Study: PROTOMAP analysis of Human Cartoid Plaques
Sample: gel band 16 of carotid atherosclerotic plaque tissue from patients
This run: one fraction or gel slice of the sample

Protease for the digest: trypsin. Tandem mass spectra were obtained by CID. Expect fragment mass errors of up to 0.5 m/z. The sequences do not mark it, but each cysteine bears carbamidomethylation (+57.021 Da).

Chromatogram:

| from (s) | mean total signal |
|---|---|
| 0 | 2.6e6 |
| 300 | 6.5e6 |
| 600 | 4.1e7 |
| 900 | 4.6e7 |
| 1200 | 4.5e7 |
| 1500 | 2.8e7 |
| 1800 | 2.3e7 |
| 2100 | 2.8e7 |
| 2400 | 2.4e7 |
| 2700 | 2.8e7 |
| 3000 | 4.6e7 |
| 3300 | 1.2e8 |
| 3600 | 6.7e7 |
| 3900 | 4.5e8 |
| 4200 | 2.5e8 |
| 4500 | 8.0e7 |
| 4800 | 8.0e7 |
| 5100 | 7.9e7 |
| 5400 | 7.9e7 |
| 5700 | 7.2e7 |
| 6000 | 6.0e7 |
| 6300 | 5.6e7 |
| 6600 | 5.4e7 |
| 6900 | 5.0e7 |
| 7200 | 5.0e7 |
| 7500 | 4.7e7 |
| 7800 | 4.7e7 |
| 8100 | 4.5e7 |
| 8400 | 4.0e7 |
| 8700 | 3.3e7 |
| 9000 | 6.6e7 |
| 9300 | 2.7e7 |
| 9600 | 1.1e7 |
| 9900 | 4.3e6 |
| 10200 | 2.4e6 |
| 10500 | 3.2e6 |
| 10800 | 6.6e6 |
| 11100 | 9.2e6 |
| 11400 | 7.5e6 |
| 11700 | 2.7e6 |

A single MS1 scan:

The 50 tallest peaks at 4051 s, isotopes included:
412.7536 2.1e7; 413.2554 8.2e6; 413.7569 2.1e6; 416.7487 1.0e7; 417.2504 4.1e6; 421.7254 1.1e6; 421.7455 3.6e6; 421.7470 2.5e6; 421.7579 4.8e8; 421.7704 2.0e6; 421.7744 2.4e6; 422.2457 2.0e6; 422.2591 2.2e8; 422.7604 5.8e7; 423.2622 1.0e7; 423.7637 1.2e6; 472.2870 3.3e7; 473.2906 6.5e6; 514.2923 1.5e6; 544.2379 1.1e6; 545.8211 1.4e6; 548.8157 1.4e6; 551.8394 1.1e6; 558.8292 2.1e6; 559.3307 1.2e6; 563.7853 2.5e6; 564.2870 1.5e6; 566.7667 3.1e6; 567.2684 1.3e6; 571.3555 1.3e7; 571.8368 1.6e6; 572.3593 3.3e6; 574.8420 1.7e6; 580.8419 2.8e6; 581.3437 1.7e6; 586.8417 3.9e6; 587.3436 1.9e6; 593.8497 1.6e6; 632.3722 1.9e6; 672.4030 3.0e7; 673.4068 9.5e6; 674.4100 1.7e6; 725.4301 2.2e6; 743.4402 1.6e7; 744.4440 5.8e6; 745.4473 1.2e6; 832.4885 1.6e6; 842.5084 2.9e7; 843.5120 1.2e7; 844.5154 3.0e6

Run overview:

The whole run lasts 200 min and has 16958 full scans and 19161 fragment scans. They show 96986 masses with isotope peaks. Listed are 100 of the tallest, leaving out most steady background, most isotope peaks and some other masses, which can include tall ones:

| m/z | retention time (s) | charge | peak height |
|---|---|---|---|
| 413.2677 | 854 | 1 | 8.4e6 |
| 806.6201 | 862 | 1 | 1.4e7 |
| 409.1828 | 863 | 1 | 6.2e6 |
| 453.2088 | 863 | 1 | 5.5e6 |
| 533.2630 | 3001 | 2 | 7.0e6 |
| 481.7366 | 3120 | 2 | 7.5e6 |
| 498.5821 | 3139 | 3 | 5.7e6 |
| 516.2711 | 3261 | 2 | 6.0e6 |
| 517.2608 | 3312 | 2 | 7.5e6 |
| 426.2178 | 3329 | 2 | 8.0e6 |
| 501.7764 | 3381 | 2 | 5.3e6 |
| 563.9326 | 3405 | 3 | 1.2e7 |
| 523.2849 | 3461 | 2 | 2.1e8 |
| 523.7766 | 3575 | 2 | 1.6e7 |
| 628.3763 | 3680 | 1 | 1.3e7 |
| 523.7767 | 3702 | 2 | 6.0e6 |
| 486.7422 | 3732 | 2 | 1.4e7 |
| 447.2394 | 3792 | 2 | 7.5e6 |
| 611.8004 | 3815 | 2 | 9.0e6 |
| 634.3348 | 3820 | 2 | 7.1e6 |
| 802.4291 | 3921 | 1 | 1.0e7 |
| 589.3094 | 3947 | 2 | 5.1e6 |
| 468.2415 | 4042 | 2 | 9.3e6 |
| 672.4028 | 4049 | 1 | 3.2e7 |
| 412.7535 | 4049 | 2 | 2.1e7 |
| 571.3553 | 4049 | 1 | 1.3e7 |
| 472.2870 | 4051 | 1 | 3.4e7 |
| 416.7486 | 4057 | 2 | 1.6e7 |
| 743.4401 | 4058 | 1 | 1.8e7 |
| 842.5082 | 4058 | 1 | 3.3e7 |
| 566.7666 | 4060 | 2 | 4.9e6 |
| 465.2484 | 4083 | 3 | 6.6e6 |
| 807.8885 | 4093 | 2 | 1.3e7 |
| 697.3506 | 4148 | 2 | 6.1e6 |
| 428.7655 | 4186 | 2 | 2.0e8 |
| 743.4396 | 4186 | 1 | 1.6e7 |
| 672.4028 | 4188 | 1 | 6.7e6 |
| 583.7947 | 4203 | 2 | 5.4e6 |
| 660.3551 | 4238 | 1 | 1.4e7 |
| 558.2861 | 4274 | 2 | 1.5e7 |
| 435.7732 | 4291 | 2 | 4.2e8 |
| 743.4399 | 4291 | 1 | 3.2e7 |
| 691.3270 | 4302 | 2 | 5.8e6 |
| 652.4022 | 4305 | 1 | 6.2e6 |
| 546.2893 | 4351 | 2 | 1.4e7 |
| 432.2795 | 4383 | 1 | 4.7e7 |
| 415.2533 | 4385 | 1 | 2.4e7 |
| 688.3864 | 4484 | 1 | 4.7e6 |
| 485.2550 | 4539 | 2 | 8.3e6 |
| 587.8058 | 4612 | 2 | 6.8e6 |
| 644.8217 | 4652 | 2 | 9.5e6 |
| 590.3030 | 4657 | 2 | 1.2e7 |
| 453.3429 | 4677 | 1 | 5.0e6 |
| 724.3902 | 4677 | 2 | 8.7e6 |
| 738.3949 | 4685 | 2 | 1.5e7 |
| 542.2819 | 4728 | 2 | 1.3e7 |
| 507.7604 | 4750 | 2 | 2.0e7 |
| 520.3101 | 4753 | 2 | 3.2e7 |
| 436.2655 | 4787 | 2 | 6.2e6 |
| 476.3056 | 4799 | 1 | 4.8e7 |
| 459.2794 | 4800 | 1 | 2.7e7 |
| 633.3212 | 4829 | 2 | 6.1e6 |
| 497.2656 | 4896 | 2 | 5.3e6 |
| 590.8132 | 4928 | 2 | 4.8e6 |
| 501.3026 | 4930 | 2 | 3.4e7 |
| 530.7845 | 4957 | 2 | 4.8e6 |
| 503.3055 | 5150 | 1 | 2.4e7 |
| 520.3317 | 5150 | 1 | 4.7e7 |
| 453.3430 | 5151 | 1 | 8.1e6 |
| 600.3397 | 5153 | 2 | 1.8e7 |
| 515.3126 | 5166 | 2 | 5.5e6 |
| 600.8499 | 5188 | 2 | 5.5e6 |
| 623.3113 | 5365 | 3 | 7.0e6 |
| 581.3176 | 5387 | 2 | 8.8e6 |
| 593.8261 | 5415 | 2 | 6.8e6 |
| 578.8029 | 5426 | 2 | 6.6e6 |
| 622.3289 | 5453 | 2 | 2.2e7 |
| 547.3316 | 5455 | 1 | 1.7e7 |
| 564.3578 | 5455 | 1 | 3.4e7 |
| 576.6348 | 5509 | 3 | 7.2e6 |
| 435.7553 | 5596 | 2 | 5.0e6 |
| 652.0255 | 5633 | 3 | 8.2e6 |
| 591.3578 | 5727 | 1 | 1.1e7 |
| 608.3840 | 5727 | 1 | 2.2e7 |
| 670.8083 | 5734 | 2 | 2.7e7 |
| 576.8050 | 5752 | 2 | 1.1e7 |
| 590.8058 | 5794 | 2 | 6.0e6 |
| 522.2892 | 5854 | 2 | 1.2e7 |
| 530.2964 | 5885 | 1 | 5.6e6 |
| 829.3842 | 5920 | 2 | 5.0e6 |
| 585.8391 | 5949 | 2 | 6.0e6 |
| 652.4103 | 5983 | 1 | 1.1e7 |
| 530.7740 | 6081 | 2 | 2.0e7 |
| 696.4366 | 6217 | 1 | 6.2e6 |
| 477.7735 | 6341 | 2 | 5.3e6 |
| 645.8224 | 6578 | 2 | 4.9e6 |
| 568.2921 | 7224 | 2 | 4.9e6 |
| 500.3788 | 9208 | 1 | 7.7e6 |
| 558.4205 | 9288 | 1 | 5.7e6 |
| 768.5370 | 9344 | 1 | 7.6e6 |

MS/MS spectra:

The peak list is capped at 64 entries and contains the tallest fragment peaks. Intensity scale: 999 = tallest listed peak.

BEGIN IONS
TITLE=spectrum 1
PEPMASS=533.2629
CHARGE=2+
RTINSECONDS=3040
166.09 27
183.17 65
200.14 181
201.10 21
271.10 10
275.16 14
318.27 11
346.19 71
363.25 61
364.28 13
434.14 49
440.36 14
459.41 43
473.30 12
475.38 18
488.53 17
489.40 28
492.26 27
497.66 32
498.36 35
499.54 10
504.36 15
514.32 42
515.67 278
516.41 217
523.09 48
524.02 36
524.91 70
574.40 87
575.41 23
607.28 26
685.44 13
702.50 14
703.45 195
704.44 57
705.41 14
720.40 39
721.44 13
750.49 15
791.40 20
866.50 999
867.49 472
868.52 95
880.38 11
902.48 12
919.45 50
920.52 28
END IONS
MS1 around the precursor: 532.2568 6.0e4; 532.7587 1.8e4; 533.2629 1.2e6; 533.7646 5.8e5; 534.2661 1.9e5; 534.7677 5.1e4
Possible sequences:
  AQYEDIAQK (prob. 0.99)
Protein: Keratin, type II cytoskeletal 1 (KRT1, P04264) (or a close relative), a common contaminant
Assigned peaks:
* 866.50 = y7
* 867.49 = y7 isotope
* 703.45 = y6
* 200.14 = b2
* 574.40 = y5
* 183.17 = b2-17
* 363.25 = b3
* 704.44 = y6 isotope
* 919.45 = b8
* 459.41 = y4
* 720.40 = b6
* 920.52 = b8 isotope
* 492.26 = b4
* 607.28 = b5
* 575.41 = y5 isotope
* 791.40 = b7
* 721.44 = b6 isotope
* 364.28 = b3 isotope

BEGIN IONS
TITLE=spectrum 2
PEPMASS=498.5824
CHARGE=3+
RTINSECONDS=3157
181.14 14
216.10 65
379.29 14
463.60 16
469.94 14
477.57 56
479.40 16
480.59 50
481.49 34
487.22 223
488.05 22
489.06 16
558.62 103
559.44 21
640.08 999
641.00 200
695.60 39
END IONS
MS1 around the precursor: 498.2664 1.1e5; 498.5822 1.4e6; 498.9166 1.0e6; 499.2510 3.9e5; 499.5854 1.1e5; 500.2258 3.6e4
Possible sequences:
  SQYEQLAEQNRK (prob. 0.60)
  something else (prob. 0.40)
Protein: Keratin, type I cytoskeletal 10 (KRT10, P13645) (or a close relative), a common contaminant, if the peptide is right
Assigned peaks:
* 640.08 = y10(2+)
* 558.62 = y9(2+)
* 216.10 = b2

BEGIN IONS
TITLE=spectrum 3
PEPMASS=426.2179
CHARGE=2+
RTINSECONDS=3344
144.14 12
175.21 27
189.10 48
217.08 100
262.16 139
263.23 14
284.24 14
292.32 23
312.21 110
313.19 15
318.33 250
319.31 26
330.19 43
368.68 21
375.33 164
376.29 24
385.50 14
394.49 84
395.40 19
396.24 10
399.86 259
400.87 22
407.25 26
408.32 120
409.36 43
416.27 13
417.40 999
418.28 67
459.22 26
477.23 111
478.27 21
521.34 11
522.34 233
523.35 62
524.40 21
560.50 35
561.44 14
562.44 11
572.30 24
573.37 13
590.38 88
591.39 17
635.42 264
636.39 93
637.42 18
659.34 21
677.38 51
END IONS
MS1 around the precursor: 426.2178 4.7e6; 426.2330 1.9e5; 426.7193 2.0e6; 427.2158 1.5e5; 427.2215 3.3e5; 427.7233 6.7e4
Possible sequences:
  DTLM[Oxidation]ISR (prob. 0.99)
Protein: Immunoglobulin gamma-1 heavy chain (P0DOX5) (or a close relative)
Assigned peaks:
* 417.40 = prec-18(2+)
* 635.42 = y5
* 318.33 = y5(2+)
* 522.34 = y4
* 375.33 = y3
* 262.16 = y2
* 477.23 = b4
* 312.21 = b3-18
* 217.08 = b2
* 636.39 = y5 isotope
* 590.38 = b5
* 523.35 = y4 isotope
* 677.38 = b6
* 189.10 = a2
* 330.19 = b3
* 175.21 = y1
* 459.22 = b4-18
* 376.29 = y3 isotope
* 572.30 = b5-18
* 478.27 = b4 isotope
* 659.34 = b6-18
* 591.39 = b5 isotope

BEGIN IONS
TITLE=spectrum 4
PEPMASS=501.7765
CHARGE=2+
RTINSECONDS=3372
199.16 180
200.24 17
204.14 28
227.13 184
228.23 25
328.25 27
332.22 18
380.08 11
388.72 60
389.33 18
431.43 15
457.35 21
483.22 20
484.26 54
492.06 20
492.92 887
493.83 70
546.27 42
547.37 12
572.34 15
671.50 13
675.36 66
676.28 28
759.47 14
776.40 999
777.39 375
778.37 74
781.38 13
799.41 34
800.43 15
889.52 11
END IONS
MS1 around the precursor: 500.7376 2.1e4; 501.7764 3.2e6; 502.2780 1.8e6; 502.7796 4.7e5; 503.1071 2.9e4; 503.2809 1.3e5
Possible sequences:
  LITEDVQGK (prob. 0.99)
Protein: Small ribosomal subunit protein eS1 (RPS3A, P61247)
Assigned peaks:
* 776.40 = y7
* 492.92 = prec-18(2+)
* 777.39 = y7 isotope
* 227.13 = b2
* 199.16 = a2
* 675.36 = y6
* 388.72 = y7(2+)
* 546.27 = y5
* 799.41 = b7
* 204.14 = y2
* 676.28 = y6 isotope
* 328.25 = b3
* 457.35 = b4
* 332.22 = y3
* 800.43 = b7 isotope
* 572.34 = b5
* 547.37 = y5 isotope

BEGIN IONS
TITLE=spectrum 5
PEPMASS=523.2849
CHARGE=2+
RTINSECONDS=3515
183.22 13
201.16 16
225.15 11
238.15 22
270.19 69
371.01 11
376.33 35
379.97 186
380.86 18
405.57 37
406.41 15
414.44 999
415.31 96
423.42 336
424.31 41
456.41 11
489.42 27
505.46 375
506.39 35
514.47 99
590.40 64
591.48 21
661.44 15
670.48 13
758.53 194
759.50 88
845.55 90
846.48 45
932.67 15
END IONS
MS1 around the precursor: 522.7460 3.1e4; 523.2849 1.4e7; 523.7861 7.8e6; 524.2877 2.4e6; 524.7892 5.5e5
Possible sequences:
  LSSPATLNSR (prob. 0.99)
Protein: Trypsin (P00761, Sus scrofa), a common contaminant
Assigned peaks:
* 414.44 = y8-18(2+)
* 423.42 = y8(2+)
* 758.53 = y7
* 379.97 = y7(2+)
* 514.47 = prec-18(2+)
* 845.55 = y8
* 759.50 = y7 isotope
* 270.19 = b3-18
* 590.40 = y5
* 846.48 = y8 isotope
* 376.33 = y3
* 489.42 = y4
* 591.48 = y5 isotope
* 670.48 = b7
* 183.22 = b2-18
* 456.41 = b5

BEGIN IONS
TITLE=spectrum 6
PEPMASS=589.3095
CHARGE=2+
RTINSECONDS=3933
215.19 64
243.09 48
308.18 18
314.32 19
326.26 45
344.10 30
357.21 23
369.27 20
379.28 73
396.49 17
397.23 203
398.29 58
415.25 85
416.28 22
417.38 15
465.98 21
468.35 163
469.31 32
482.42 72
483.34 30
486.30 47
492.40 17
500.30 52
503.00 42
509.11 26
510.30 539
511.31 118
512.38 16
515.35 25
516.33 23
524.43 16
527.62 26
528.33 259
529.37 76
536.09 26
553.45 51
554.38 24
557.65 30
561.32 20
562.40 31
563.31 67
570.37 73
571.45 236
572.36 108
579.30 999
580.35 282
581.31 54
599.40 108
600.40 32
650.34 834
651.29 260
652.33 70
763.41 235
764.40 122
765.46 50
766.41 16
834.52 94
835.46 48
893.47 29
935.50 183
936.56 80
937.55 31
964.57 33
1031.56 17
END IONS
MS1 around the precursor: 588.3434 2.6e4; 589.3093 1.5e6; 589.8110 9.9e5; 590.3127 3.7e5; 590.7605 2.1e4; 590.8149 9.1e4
Possible sequences:
  EITALAPSTM[Oxidation]K (prob. 0.99)
Protein: Actin, cytoplasmic 1 (ACTB, P60709) (or a close relative)
Assigned peaks:
* 579.30 = y5
* 650.34 = y6
* 510.30 = b5-18
* 651.29 = y6 isotope
* 528.33 = b5
* 571.45 = a6
* 763.41 = y7
* 397.23 = b4-18
* 935.50 = y9
* 468.35 = y9(2+)
* 764.40 = y7 isotope
* 511.31 = b5-18 isotope
* 599.40 = b6
* 834.52 = y8
* 415.25 = b4
* 936.56 = y9 isotope
* 529.37 = b5 isotope
* 215.19 = a2
* 398.29 = b4-18 isotope
* 500.30 = a5
* 243.09 = b2
* 835.46 = y8 isotope
* 326.26 = b3-18
* 600.40 = b6 isotope
* 344.10 = b3
* 416.28 = b4 isotope
* 561.32 = y5-18

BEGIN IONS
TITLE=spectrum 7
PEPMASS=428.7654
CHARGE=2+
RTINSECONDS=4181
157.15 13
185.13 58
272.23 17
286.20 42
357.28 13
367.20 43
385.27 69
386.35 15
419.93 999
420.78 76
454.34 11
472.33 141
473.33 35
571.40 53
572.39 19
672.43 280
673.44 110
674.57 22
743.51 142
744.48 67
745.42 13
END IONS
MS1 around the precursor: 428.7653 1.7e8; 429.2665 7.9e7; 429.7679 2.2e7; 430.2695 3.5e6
Possible sequences:
  VTIASLPR (prob. 0.75)
  something else (prob. 0.25)
Protein: Inositol 1,4,5-triphosphate receptor associated 2 (IRAG2, Q12912), if the peptide is right
Assigned peaks:
* 419.93 = prec-18(2+)
* 472.33 = y4 or b5
* 286.20 = a3
* 272.23 = y2
* 157.15 = y1-18

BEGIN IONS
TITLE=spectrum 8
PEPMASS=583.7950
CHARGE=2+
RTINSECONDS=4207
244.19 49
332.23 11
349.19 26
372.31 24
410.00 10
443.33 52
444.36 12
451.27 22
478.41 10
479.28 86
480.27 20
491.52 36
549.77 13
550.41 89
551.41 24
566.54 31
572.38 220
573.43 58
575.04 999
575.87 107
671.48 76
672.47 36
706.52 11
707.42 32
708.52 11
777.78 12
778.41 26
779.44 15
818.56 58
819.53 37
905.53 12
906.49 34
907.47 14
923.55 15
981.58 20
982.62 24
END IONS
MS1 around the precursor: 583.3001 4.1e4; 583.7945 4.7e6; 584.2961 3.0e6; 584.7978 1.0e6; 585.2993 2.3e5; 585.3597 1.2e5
Possible sequences:
  QGYFVEAQPK (prob. 0.99)
Protein: Serum amyloid P-component (APCS, P02743)
Assigned peaks:
* 575.04 = prec-18(2+)
* 572.38 = y5
* 479.28 = b4-17
* 671.48 = y6
* 573.43 = y5 isotope
* 818.56 = y7
* 443.33 = y4
* 244.19 = y2
* 819.53 = y7 isotope
* 672.47 = y6 isotope
* 491.52 = y8(2+)
* 906.49 = b8-17
* 707.42 = b6-17
* 778.41 = b7-17
* 349.19 = b3
* 372.31 = y3
* 480.27 = b4-17 isotope
* 981.58 = y8
* 779.44 = b7-17 isotope
* 923.55 = b8
* 907.47 = b8-17 isotope
* 444.36 = y4 isotope
* 905.53 = b8-18
* 332.23 = b3-17
* 708.52 = b6-17 isotope

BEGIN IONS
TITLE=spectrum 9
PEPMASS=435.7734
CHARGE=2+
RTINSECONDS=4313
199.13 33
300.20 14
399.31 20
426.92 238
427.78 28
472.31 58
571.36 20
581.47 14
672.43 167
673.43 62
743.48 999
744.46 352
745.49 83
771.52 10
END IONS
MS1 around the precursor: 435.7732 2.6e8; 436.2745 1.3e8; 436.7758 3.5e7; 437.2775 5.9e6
Possible sequences:
  [Acetyl]-ASVVLALR (prob. 0.90)
Protein: Large ribosomal subunit protein bL27m (MRPL27, Q9P0M9) (or a close relative)
Assigned peaks:
* 426.92 = prec-18(2+)
* 472.31 = y4
* 571.36 = y5
* 399.31 = b4
* 300.20 = b3

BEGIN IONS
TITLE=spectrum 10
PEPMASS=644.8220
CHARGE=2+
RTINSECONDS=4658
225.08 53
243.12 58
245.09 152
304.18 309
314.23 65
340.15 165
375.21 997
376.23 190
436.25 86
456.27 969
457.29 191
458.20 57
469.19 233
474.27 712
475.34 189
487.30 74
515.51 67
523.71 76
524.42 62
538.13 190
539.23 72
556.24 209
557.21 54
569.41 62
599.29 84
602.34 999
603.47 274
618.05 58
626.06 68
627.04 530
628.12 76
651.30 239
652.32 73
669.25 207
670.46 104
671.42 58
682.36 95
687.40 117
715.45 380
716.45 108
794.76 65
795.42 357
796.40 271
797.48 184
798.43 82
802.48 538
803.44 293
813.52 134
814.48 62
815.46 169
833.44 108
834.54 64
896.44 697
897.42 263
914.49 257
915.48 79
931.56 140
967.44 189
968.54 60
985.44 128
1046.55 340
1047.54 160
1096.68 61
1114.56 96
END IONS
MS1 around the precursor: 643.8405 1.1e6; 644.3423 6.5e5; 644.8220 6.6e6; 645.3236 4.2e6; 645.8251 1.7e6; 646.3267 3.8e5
Possible sequences:
  ELDESLQVAER (prob. 0.99)
Protein: Clusterin (CLU, P10909)
Assigned peaks:
* 602.34 = y5
* 375.21 = y3
* 456.27 = y4-18
* 474.27 = y4
* 896.44 = b8-18
* 802.48 = y7
* 715.45 = y6
* 1046.55 = y9
* 304.18 = y2
* 803.44 = y7 isotope
* 603.47 = y5 isotope
* 914.49 = b8
* 469.19 = b4-18
* 556.24 = b5-18
* 669.25 = b6-18
* 376.23 = y3 isotope
* 475.34 = y4 isotope
* 967.44 = b9-18
* 815.46 = b7
* 340.15 = b3-18
* 1047.54 = y9 isotope
* 931.56 = y8
* 985.44 = b9
* 687.40 = b6
* 716.45 = y6 isotope
* 1114.56 = b10
* 915.48 = b8 isotope
* 523.71 = y9(2+)
* 487.30 = b4
* 1096.68 = b10-18
* 243.12 = b2
* 557.21 = b5-18 isotope
* 225.08 = b2-18

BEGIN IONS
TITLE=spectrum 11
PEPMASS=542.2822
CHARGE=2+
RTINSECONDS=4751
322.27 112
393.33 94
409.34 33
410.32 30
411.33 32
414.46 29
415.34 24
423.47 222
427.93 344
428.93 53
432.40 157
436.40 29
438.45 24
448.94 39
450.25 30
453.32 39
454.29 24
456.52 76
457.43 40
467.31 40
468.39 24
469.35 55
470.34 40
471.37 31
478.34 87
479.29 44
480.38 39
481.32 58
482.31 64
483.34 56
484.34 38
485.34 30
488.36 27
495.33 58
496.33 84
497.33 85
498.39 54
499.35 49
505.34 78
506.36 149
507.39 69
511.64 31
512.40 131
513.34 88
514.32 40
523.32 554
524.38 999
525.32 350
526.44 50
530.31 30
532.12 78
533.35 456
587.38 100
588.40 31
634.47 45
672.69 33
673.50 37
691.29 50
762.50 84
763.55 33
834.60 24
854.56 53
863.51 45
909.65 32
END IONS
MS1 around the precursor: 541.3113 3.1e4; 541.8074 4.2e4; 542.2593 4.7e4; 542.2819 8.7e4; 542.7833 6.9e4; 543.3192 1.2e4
Possible sequences:
  GYTQQLAFR (prob. 0.99)
Protein: Complement C3 (C3, P01024)
Assigned peaks:
* 533.35 = prec-18(2+)
* 423.47 = y7-18(2+)
* 432.40 = y7(2+) or b4-18
* 506.36 = y4
* 322.27 = y2 or b3
* 393.33 = y3
* 762.50 = y6 or b7
* 507.39 = y4 isotope
* 634.47 = y5
* 863.51 = y7
* 673.50 = b6-18
* 909.65 = b8
* 450.25 = b4

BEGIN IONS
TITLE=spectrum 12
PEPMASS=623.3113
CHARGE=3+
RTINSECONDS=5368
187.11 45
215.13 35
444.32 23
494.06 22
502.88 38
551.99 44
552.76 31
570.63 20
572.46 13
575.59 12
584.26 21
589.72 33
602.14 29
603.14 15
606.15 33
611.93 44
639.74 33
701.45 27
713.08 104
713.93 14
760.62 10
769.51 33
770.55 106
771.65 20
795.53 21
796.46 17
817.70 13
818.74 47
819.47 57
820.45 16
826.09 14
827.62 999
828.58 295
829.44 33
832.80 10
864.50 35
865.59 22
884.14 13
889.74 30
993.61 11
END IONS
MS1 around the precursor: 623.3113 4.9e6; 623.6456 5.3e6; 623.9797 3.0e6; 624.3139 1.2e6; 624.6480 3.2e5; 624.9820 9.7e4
Possible sequences:
  TLNDM[Oxidation]RQEYEQLIAK (prob. 0.99)
Protein: Keratin, type I cytoskeletal 9 (KRT9, P35527) (or a close relative), a common contaminant
Assigned peaks:
* 827.62 = y13(2+)
* 770.55 = y12(2+)
* 713.08 = y11(2+) or b11(2+)
* 187.11 = a2
* 502.88 = b8(2+)
* 215.13 = b2
* 864.50 = y7
* 769.51 = b12(2+)
* 701.45 = y6
* 865.59 = y7 isotope
* 584.26 = b9(2+)
* 993.61 = y8

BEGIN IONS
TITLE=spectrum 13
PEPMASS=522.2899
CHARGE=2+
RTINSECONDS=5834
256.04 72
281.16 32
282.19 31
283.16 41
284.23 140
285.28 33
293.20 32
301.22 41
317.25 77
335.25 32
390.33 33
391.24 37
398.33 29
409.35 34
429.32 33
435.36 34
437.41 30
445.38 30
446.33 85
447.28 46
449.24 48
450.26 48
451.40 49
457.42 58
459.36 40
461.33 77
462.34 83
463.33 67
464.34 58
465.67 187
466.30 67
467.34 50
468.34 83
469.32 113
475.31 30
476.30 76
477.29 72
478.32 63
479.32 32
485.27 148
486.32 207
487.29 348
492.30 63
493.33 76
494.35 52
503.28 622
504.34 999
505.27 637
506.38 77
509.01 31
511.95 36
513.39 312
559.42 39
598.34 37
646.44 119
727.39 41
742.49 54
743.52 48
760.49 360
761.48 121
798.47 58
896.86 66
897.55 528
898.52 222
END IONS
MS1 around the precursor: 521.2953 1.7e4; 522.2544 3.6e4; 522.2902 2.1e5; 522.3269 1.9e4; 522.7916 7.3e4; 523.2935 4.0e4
Possible sequences:
  [Acetyl]-AGLNSLEAVK (prob. 0.99)
Protein: Tropomyosin alpha-4 chain (TPM4, P67936)
Assigned peaks:
* 897.55 = b9
* 760.49 = y7
* 513.39 = prec-18(2+)
* 898.52 = b9 isotope
* 485.27 = b5
* 284.23 = b3
* 761.48 = y7 isotope
* 646.44 = y6
* 446.33 = y4
* 468.34 = b5-17
* 317.25 = y3
* 798.47 = b8
* 742.49 = y7-18
* 727.39 = b7
* 559.42 = y5
* 598.34 = b6
* 429.32 = y4-17
* 398.33 = b4

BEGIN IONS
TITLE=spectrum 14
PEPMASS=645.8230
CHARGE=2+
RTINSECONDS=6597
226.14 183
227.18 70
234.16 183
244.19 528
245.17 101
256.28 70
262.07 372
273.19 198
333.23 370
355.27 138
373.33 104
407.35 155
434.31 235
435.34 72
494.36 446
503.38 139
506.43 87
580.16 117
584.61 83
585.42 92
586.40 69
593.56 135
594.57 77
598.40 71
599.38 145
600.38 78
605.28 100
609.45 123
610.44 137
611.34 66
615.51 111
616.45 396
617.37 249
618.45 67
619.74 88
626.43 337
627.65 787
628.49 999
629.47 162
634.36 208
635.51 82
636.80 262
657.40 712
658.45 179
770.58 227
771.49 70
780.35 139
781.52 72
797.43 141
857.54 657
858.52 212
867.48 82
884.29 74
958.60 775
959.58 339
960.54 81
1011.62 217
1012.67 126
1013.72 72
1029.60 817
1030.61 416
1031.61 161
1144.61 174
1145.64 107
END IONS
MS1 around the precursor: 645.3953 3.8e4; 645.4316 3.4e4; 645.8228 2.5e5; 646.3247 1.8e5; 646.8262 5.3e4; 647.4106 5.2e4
Possible sequences:
  NFATSLYSM[Oxidation]IK (prob. 0.99)
Protein: Annexin A5 (ANXA5, P08758)
Assigned peaks:
* 1029.60 = y9
* 958.60 = y8
* 657.40 = y5
* 857.54 = y7
* 244.19 = b2-18
* 494.36 = y4
* 1030.61 = y9 isotope
* 616.45 = b6-18
* 262.07 = b2
* 333.23 = b3
* 959.58 = y8 isotope
* 636.80 = prec-18(2+)
* 434.31 = b4
* 770.58 = y6
* 1011.62 = y9-18
* 858.52 = y7 isotope
* 634.36 = b6
* 234.16 = a2
* 658.45 = y5 isotope
* 1144.61 = b10
* 407.35 = y3
* 797.43 = b7
* 780.35 = b7-17
* 503.38 = b5-18
* 1012.67 = y9-18 isotope
* 1145.64 = b10 isotope
* 635.51 = b6 isotope
* 867.48 = b8-17
* 435.34 = b4 isotope
* 781.52 = b7-17 isotope
* 771.49 = y6 isotope

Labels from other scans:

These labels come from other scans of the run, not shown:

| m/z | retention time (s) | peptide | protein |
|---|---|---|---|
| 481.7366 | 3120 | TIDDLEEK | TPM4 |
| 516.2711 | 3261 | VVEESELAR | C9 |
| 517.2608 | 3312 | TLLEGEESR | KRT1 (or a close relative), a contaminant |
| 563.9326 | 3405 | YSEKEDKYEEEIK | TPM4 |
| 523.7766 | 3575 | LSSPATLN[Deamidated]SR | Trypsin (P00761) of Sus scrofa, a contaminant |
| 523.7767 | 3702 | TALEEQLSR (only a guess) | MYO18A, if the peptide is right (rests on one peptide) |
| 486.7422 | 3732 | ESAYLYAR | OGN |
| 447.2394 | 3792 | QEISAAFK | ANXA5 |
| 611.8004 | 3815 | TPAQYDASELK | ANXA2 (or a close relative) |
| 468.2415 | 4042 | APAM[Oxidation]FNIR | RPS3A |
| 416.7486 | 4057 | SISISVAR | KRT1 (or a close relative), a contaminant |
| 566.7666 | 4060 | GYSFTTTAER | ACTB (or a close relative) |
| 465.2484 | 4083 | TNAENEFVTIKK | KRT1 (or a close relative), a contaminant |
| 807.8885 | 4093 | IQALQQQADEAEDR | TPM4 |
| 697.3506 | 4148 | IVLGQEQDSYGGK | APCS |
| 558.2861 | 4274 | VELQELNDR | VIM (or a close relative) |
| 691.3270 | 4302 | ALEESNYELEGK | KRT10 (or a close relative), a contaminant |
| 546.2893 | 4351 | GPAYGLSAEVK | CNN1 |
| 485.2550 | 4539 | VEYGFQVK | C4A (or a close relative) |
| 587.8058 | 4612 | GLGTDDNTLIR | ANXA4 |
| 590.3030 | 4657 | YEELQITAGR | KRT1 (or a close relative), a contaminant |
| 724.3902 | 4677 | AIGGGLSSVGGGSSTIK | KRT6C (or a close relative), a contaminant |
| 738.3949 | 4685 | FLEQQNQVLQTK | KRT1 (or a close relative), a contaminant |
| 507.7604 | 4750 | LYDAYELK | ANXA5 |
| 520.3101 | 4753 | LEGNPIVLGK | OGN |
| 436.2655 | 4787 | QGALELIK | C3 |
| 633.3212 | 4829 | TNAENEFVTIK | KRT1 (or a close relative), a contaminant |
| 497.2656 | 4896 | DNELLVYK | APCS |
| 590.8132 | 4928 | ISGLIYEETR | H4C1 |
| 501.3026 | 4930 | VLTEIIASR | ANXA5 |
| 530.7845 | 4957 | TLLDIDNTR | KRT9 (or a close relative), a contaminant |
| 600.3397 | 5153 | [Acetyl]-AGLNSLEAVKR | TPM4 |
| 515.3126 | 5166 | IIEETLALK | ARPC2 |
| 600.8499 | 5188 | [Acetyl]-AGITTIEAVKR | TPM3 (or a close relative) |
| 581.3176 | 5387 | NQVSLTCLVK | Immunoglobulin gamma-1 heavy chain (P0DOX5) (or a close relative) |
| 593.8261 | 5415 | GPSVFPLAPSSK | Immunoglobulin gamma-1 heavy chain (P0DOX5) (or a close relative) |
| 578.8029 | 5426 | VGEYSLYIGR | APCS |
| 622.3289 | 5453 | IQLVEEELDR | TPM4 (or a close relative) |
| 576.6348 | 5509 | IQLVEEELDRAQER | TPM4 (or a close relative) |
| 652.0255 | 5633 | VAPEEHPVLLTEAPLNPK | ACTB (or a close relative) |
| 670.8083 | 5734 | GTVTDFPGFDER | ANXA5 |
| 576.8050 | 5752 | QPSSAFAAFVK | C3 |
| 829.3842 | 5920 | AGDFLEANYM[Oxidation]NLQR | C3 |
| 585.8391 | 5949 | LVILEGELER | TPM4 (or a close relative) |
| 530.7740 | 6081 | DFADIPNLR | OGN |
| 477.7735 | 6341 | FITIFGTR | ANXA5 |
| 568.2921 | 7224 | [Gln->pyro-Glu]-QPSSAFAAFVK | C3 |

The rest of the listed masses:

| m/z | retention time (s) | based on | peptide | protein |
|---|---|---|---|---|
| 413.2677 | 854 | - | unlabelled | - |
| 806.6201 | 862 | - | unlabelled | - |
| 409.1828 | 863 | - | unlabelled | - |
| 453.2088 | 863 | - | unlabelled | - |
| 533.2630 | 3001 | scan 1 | AQYEDIAQK | KRT1 (or a close relative), a contaminant |
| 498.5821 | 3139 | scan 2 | SQYEQLAEQNRK (uncertain) | KRT10 (or a close relative), a contaminant, if the peptide is right |
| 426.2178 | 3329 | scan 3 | DTLM[Oxidation]ISR | Immunoglobulin gamma-1 heavy chain (P0DOX5) (or a close relative) |
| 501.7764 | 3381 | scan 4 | LITEDVQGK | RPS3A |
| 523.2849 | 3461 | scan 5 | LSSPATLNSR | Trypsin (P00761) of Sus scrofa, a contaminant |
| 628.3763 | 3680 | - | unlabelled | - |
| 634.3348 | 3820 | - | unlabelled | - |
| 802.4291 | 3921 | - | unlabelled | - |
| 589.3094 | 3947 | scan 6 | EITALAPSTM[Oxidation]K | ACTB (or a close relative) |
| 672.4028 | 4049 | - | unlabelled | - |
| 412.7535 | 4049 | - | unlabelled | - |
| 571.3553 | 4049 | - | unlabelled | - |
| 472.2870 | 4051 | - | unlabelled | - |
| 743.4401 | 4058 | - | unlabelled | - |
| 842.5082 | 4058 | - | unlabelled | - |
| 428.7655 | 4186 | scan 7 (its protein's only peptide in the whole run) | VTIASLPR (uncertain) | IRAG2, if the peptide is right (rests on one peptide) |
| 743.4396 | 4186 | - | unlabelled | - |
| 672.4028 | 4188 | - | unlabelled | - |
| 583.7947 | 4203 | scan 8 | QGYFVEAQPK | APCS |
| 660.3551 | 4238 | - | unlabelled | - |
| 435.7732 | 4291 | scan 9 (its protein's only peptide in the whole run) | [Acetyl]-ASVVLALR | MRPL27 (or a close relative) (rests on one peptide) |
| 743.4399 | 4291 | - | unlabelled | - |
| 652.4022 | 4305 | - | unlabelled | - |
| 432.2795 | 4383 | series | probably an ethoxylated polymer, in a series with steps of C2H4O | - |
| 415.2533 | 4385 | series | probably an ethoxylated polymer, in a series with steps of C2H4O | - |
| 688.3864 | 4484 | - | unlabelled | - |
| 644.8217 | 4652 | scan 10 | ELDESLQVAER | CLU |
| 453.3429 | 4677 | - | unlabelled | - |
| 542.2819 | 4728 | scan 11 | GYTQQLAFR | C3 |
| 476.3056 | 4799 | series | probably an ethoxylated polymer, in a series with steps of C2H4O | - |
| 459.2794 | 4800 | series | probably an ethoxylated polymer, in a series with steps of C2H4O | - |
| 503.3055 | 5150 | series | probably an ethoxylated polymer, in a series with steps of C2H4O | - |
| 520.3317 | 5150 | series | probably an ethoxylated polymer, in a series with steps of C2H4O | - |
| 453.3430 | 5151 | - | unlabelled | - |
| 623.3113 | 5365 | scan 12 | TLNDM[Oxidation]RQEYEQLIAK | KRT9 (or a close relative), a contaminant |
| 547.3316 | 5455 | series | probably an ethoxylated polymer, in a series with steps of C2H4O | - |
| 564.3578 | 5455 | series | probably an ethoxylated polymer, in a series with steps of C2H4O | - |
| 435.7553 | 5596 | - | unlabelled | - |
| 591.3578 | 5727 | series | probably an ethoxylated polymer, in a series with steps of C2H4O | - |
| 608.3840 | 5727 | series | probably an ethoxylated polymer, in a series with steps of C2H4O | - |
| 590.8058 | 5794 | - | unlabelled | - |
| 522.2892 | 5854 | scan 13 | [Acetyl]-AGLNSLEAVK | TPM4 |
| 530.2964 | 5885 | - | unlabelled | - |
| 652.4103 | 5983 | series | probably an ethoxylated polymer, in a series with steps of C2H4O | - |
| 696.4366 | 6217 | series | probably an ethoxylated polymer, in a series with steps of C2H4O | - |
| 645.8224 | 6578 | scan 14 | NFATSLYSM[Oxidation]IK | ANXA5 |
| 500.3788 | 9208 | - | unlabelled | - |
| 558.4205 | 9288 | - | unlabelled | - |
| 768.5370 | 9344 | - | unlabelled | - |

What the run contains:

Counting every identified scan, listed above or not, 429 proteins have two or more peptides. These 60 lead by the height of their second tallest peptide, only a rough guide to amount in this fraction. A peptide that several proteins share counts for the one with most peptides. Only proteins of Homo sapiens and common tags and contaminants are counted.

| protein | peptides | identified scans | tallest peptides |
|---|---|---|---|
| Trypsin (P00761, Sus scrofa), a common contaminant | 22 | 80 | 4.8e8 2.1e8 3.1e6 |
| Annexin A5 (ANXA5, P08758) | 24 | 76 | 3.4e7 2.7e7 2.0e7 |
| Mimecan (OGN, P20774) | 10 | 23 | 3.2e7 2.0e7 1.4e7 |
| Tropomyosin alpha-4 chain (TPM4, P67936) | 29 | 148 | 2.2e7 1.8e7 1.3e7 |
| Keratin, type II cytoskeletal 1 (KRT1, P04264), a common contaminant | 51 | 203 | 1.7e7 1.6e7 1.5e7 |
| Complement C3 (C3, P01024) | 37 | 108 | 1.3e7 1.1e7 6.2e6 |
| Annexin A2 (ANXA2, P07355) | 25 | 70 | 9.3e6 9.0e6 4.6e6 |
| Immunoglobulin gamma-1 heavy chain (P0DOX5) | 15 | 74 | 1.5e7 8.8e6 8.0e6 |
| Keratin, type I cytoskeletal 9 (KRT9, P35527), a common contaminant | 25 | 137 | 9.1e6 7.0e6 4.8e6 |
| Serum amyloid P-component (APCS, P02743) | 6 | 17 | 6.6e6 6.1e6 5.4e6 |
| Keratin, type I cytoskeletal 10 (KRT10, P13645), a common contaminant | 36 | 81 | 5.8e6 5.7e6 4.8e6 |
| Small ribosomal subunit protein eS1 (RPS3A, P61247) | 14 | 56 | 9.3e6 5.3e6 2.1e6 |
| Actin, cytoplasmic 1 (ACTB, P60709) | 21 | 106 | 8.2e6 5.1e6 4.9e6 |
| Calponin-1 (CNN1, P51911) | 10 | 60 | 1.4e7 4.7e6 3.7e6 |
| Annexin A1 (ANXA1, P04083) | 16 | 54 | 6.2e6 4.7e6 3.2e6 |
| Complement C4-A (C4A, P0C0L4) (or a close relative) | 29 | 110 | 8.3e6 4.1e6 3.6e6 |
| Histone H4 (H4C1, P62805) | 7 | 25 | 4.8e6 4.0e6 3.3e6 |
| Annexin A4 (ANXA4, P09525) | 21 | 66 | 6.8e6 3.7e6 3.3e6 |
| Clusterin (CLU, P10909) | 19 | 70 | 9.5e6 3.6e6 3.0e6 |
| Apolipoprotein D (APOD, P05090) | 7 | 49 | 4.2e6 3.6e6 1.9e6 |
| Apolipoprotein E (APOE, P02649) | 20 | 56 | 4.3e6 3.5e6 2.3e6 |
| Keratin, type II cytoskeletal 6C (KRT6C, P48668) (or a close relative), a common contaminant | 29 | 60 | 8.7e6 3.4e6 2.0e6 |
| Isoform 2 of Tropomyosin alpha-3 chain (TPM3, P06753-2) | 16 | 49 | 5.5e6 3.3e6 3.0e6 |
| Actin, alpha skeletal muscle (ACTA1, P68133) (or a close relative) | 3 | 14 | 4.5e6 3.0e6 1.1e6 |
| Histone H3.3 (H3-3A, P84243) (or a close relative) | 3 | 5 | 5.0e6 2.8e6 1.5e6 |
| Insulin-like growth factor-binding protein 7 (IGFBP7, Q16270) | 11 | 37 | 3.5e6 2.6e6 1.0e6 |
| L-lactate dehydrogenase A chain (LDHA, P00338) | 9 | 18 | 3.0e6 2.6e6 1.9e6 |
| Fibronectin (FN1, P02751) | 36 | 96 | 3.2e6 2.5e6 2.3e6 |
| Fibrinogen alpha chain (FGA, P02671) | 22 | 84 | 2.9e6 2.5e6 2.4e6 |
| Vitronectin (VTN, P04004) | 13 | 45 | 3.2e6 2.5e6 1.7e6 |
| Actin-related protein 2/3 complex subunit 2 (ARPC2, O15144) | 16 | 42 | 5.5e6 2.5e6 2.2e6 |
| 2,4-dienoyl-CoA reductase [(3E)-enoyl-CoA-producing], mitochondrial (DECR1, Q16698) | 10 | 30 | 2.9e6 2.5e6 1.4e6 |
| Keratin, type II cytoskeletal 2 epidermal (KRT2, P35908), a common contaminant | 19 | 50 | 2.9e6 2.4e6 1.5e6 |
| Complement component C9 (C9, P02748) | 13 | 36 | 6.0e6 2.4e6 2.2e6 |
| Heterogeneous nuclear ribonucleoprotein A1 (HNRNPA1, P09651) | 12 | 36 | 3.0e6 2.3e6 2.1e6 |
| Keratin, type I cytoskeletal 16 (KRT16, P08779), a common contaminant | 12 | 23 | 3.5e6 2.2e6 9.9e5 |
| Small ribosomal subunit protein RACK1 (RACK1, P63244) | 14 | 32 | 2.3e6 2.1e6 1.6e6 |
| Pyruvate kinase PKM (PKM, P14618) | 12 | 23 | 3.4e6 2.1e6 1.2e6 |
| Albumin (ALB, P02768) | 29 | 89 | 4.3e6 2.0e6 1.6e6 |
| Complement C1q subcomponent subunit A (C1QA, P02745) | 4 | 9 | 3.3e6 2.0e6 1.2e6 |
| Prohibitin-2 (PHB2, Q99623) | 14 | 48 | 2.8e6 1.9e6 1.8e6 |
| Immunoglobulin kappa light chain (P0DOX7) (or a close relative) | 5 | 20 | 4.1e6 1.9e6 9.3e5 |
| ATP synthase F(1) complex subunit gamma, mitochondrial (ATP5F1C, P36542) | 8 | 14 | 2.9e6 1.9e6 1.2e6 |
| Clathrin light chain A (CLTA, P09496) | 5 | 18 | 2.2e6 1.8e6 1.4e6 |
| Keratin, type II cytoskeletal 5 (KRT5, P13647), a common contaminant | 20 | 42 | 3.8e6 1.7e6 1.5e6 |
| NADH-cytochrome b5 reductase 3 (CYB5R3, P00387) | 7 | 17 | 4.2e6 1.7e6 6.3e5 |
| Histone H2B type 1-D (H2BC5, P58876) (or a close relative) | 5 | 8 | 6.4e6 1.7e6 1.7e6 |
| Carbonyl reductase [NADPH] 1 (CBR1, P16152) | 11 | 28 | 1.7e6 1.6e6 1.5e6 |
| Serine protease HTRA1 (HTRA1, Q92743) | 13 | 41 | 1.9e6 1.5e6 1.2e6 |
| Non-selective voltage-gated ion channel VDAC1 (VDAC1, P21796) | 9 | 23 | 3.6e6 1.5e6 1.1e6 |
| Hemoglobin subunit beta (HBB, P68871) | 9 | 23 | 3.2e6 1.5e6 1.1e6 |
| Histone H2A type 1-B/E (H2AC4, P04908) (or a close relative) | 3 | 6 | 3.0e6 1.5e6 1.3e5 |
| HLA class II histocompatibility antigen, DR beta 3 chain (HLA-DRB3, P79483) | 9 | 19 | 1.8e6 1.4e6 8.7e5 |
| Lysozyme C (LYZ, P61626) | 6 | 15 | 4.1e6 1.4e6 2.8e5 |
| Phospholipid transfer protein (PLTP, P55058) | 6 | 11 | 3.9e6 1.3e6 3.1e5 |
| Keratin, type I cytoskeletal 14 (KRT14, P02533), a common contaminant | 22 | 42 | 1.5e6 1.2e6 9.9e5 |
| Glyceraldehyde-3-phosphate dehydrogenase (GAPDH, P04406) | 9 | 27 | 2.3e6 1.2e6 5.8e5 |
| Large ribosomal subunit protein eL8 (RPL7A, P62424) | 11 | 19 | 1.3e6 1.2e6 6.0e5 |
| Periostin (POSTN, Q15063) | 20 | 36 | 1.4e6 1.1e6 8.6e5 |
| Apolipoprotein A-I (APOA1, P02647) | 16 | 45 | 1.9e6 1.0e6 1.0e6 |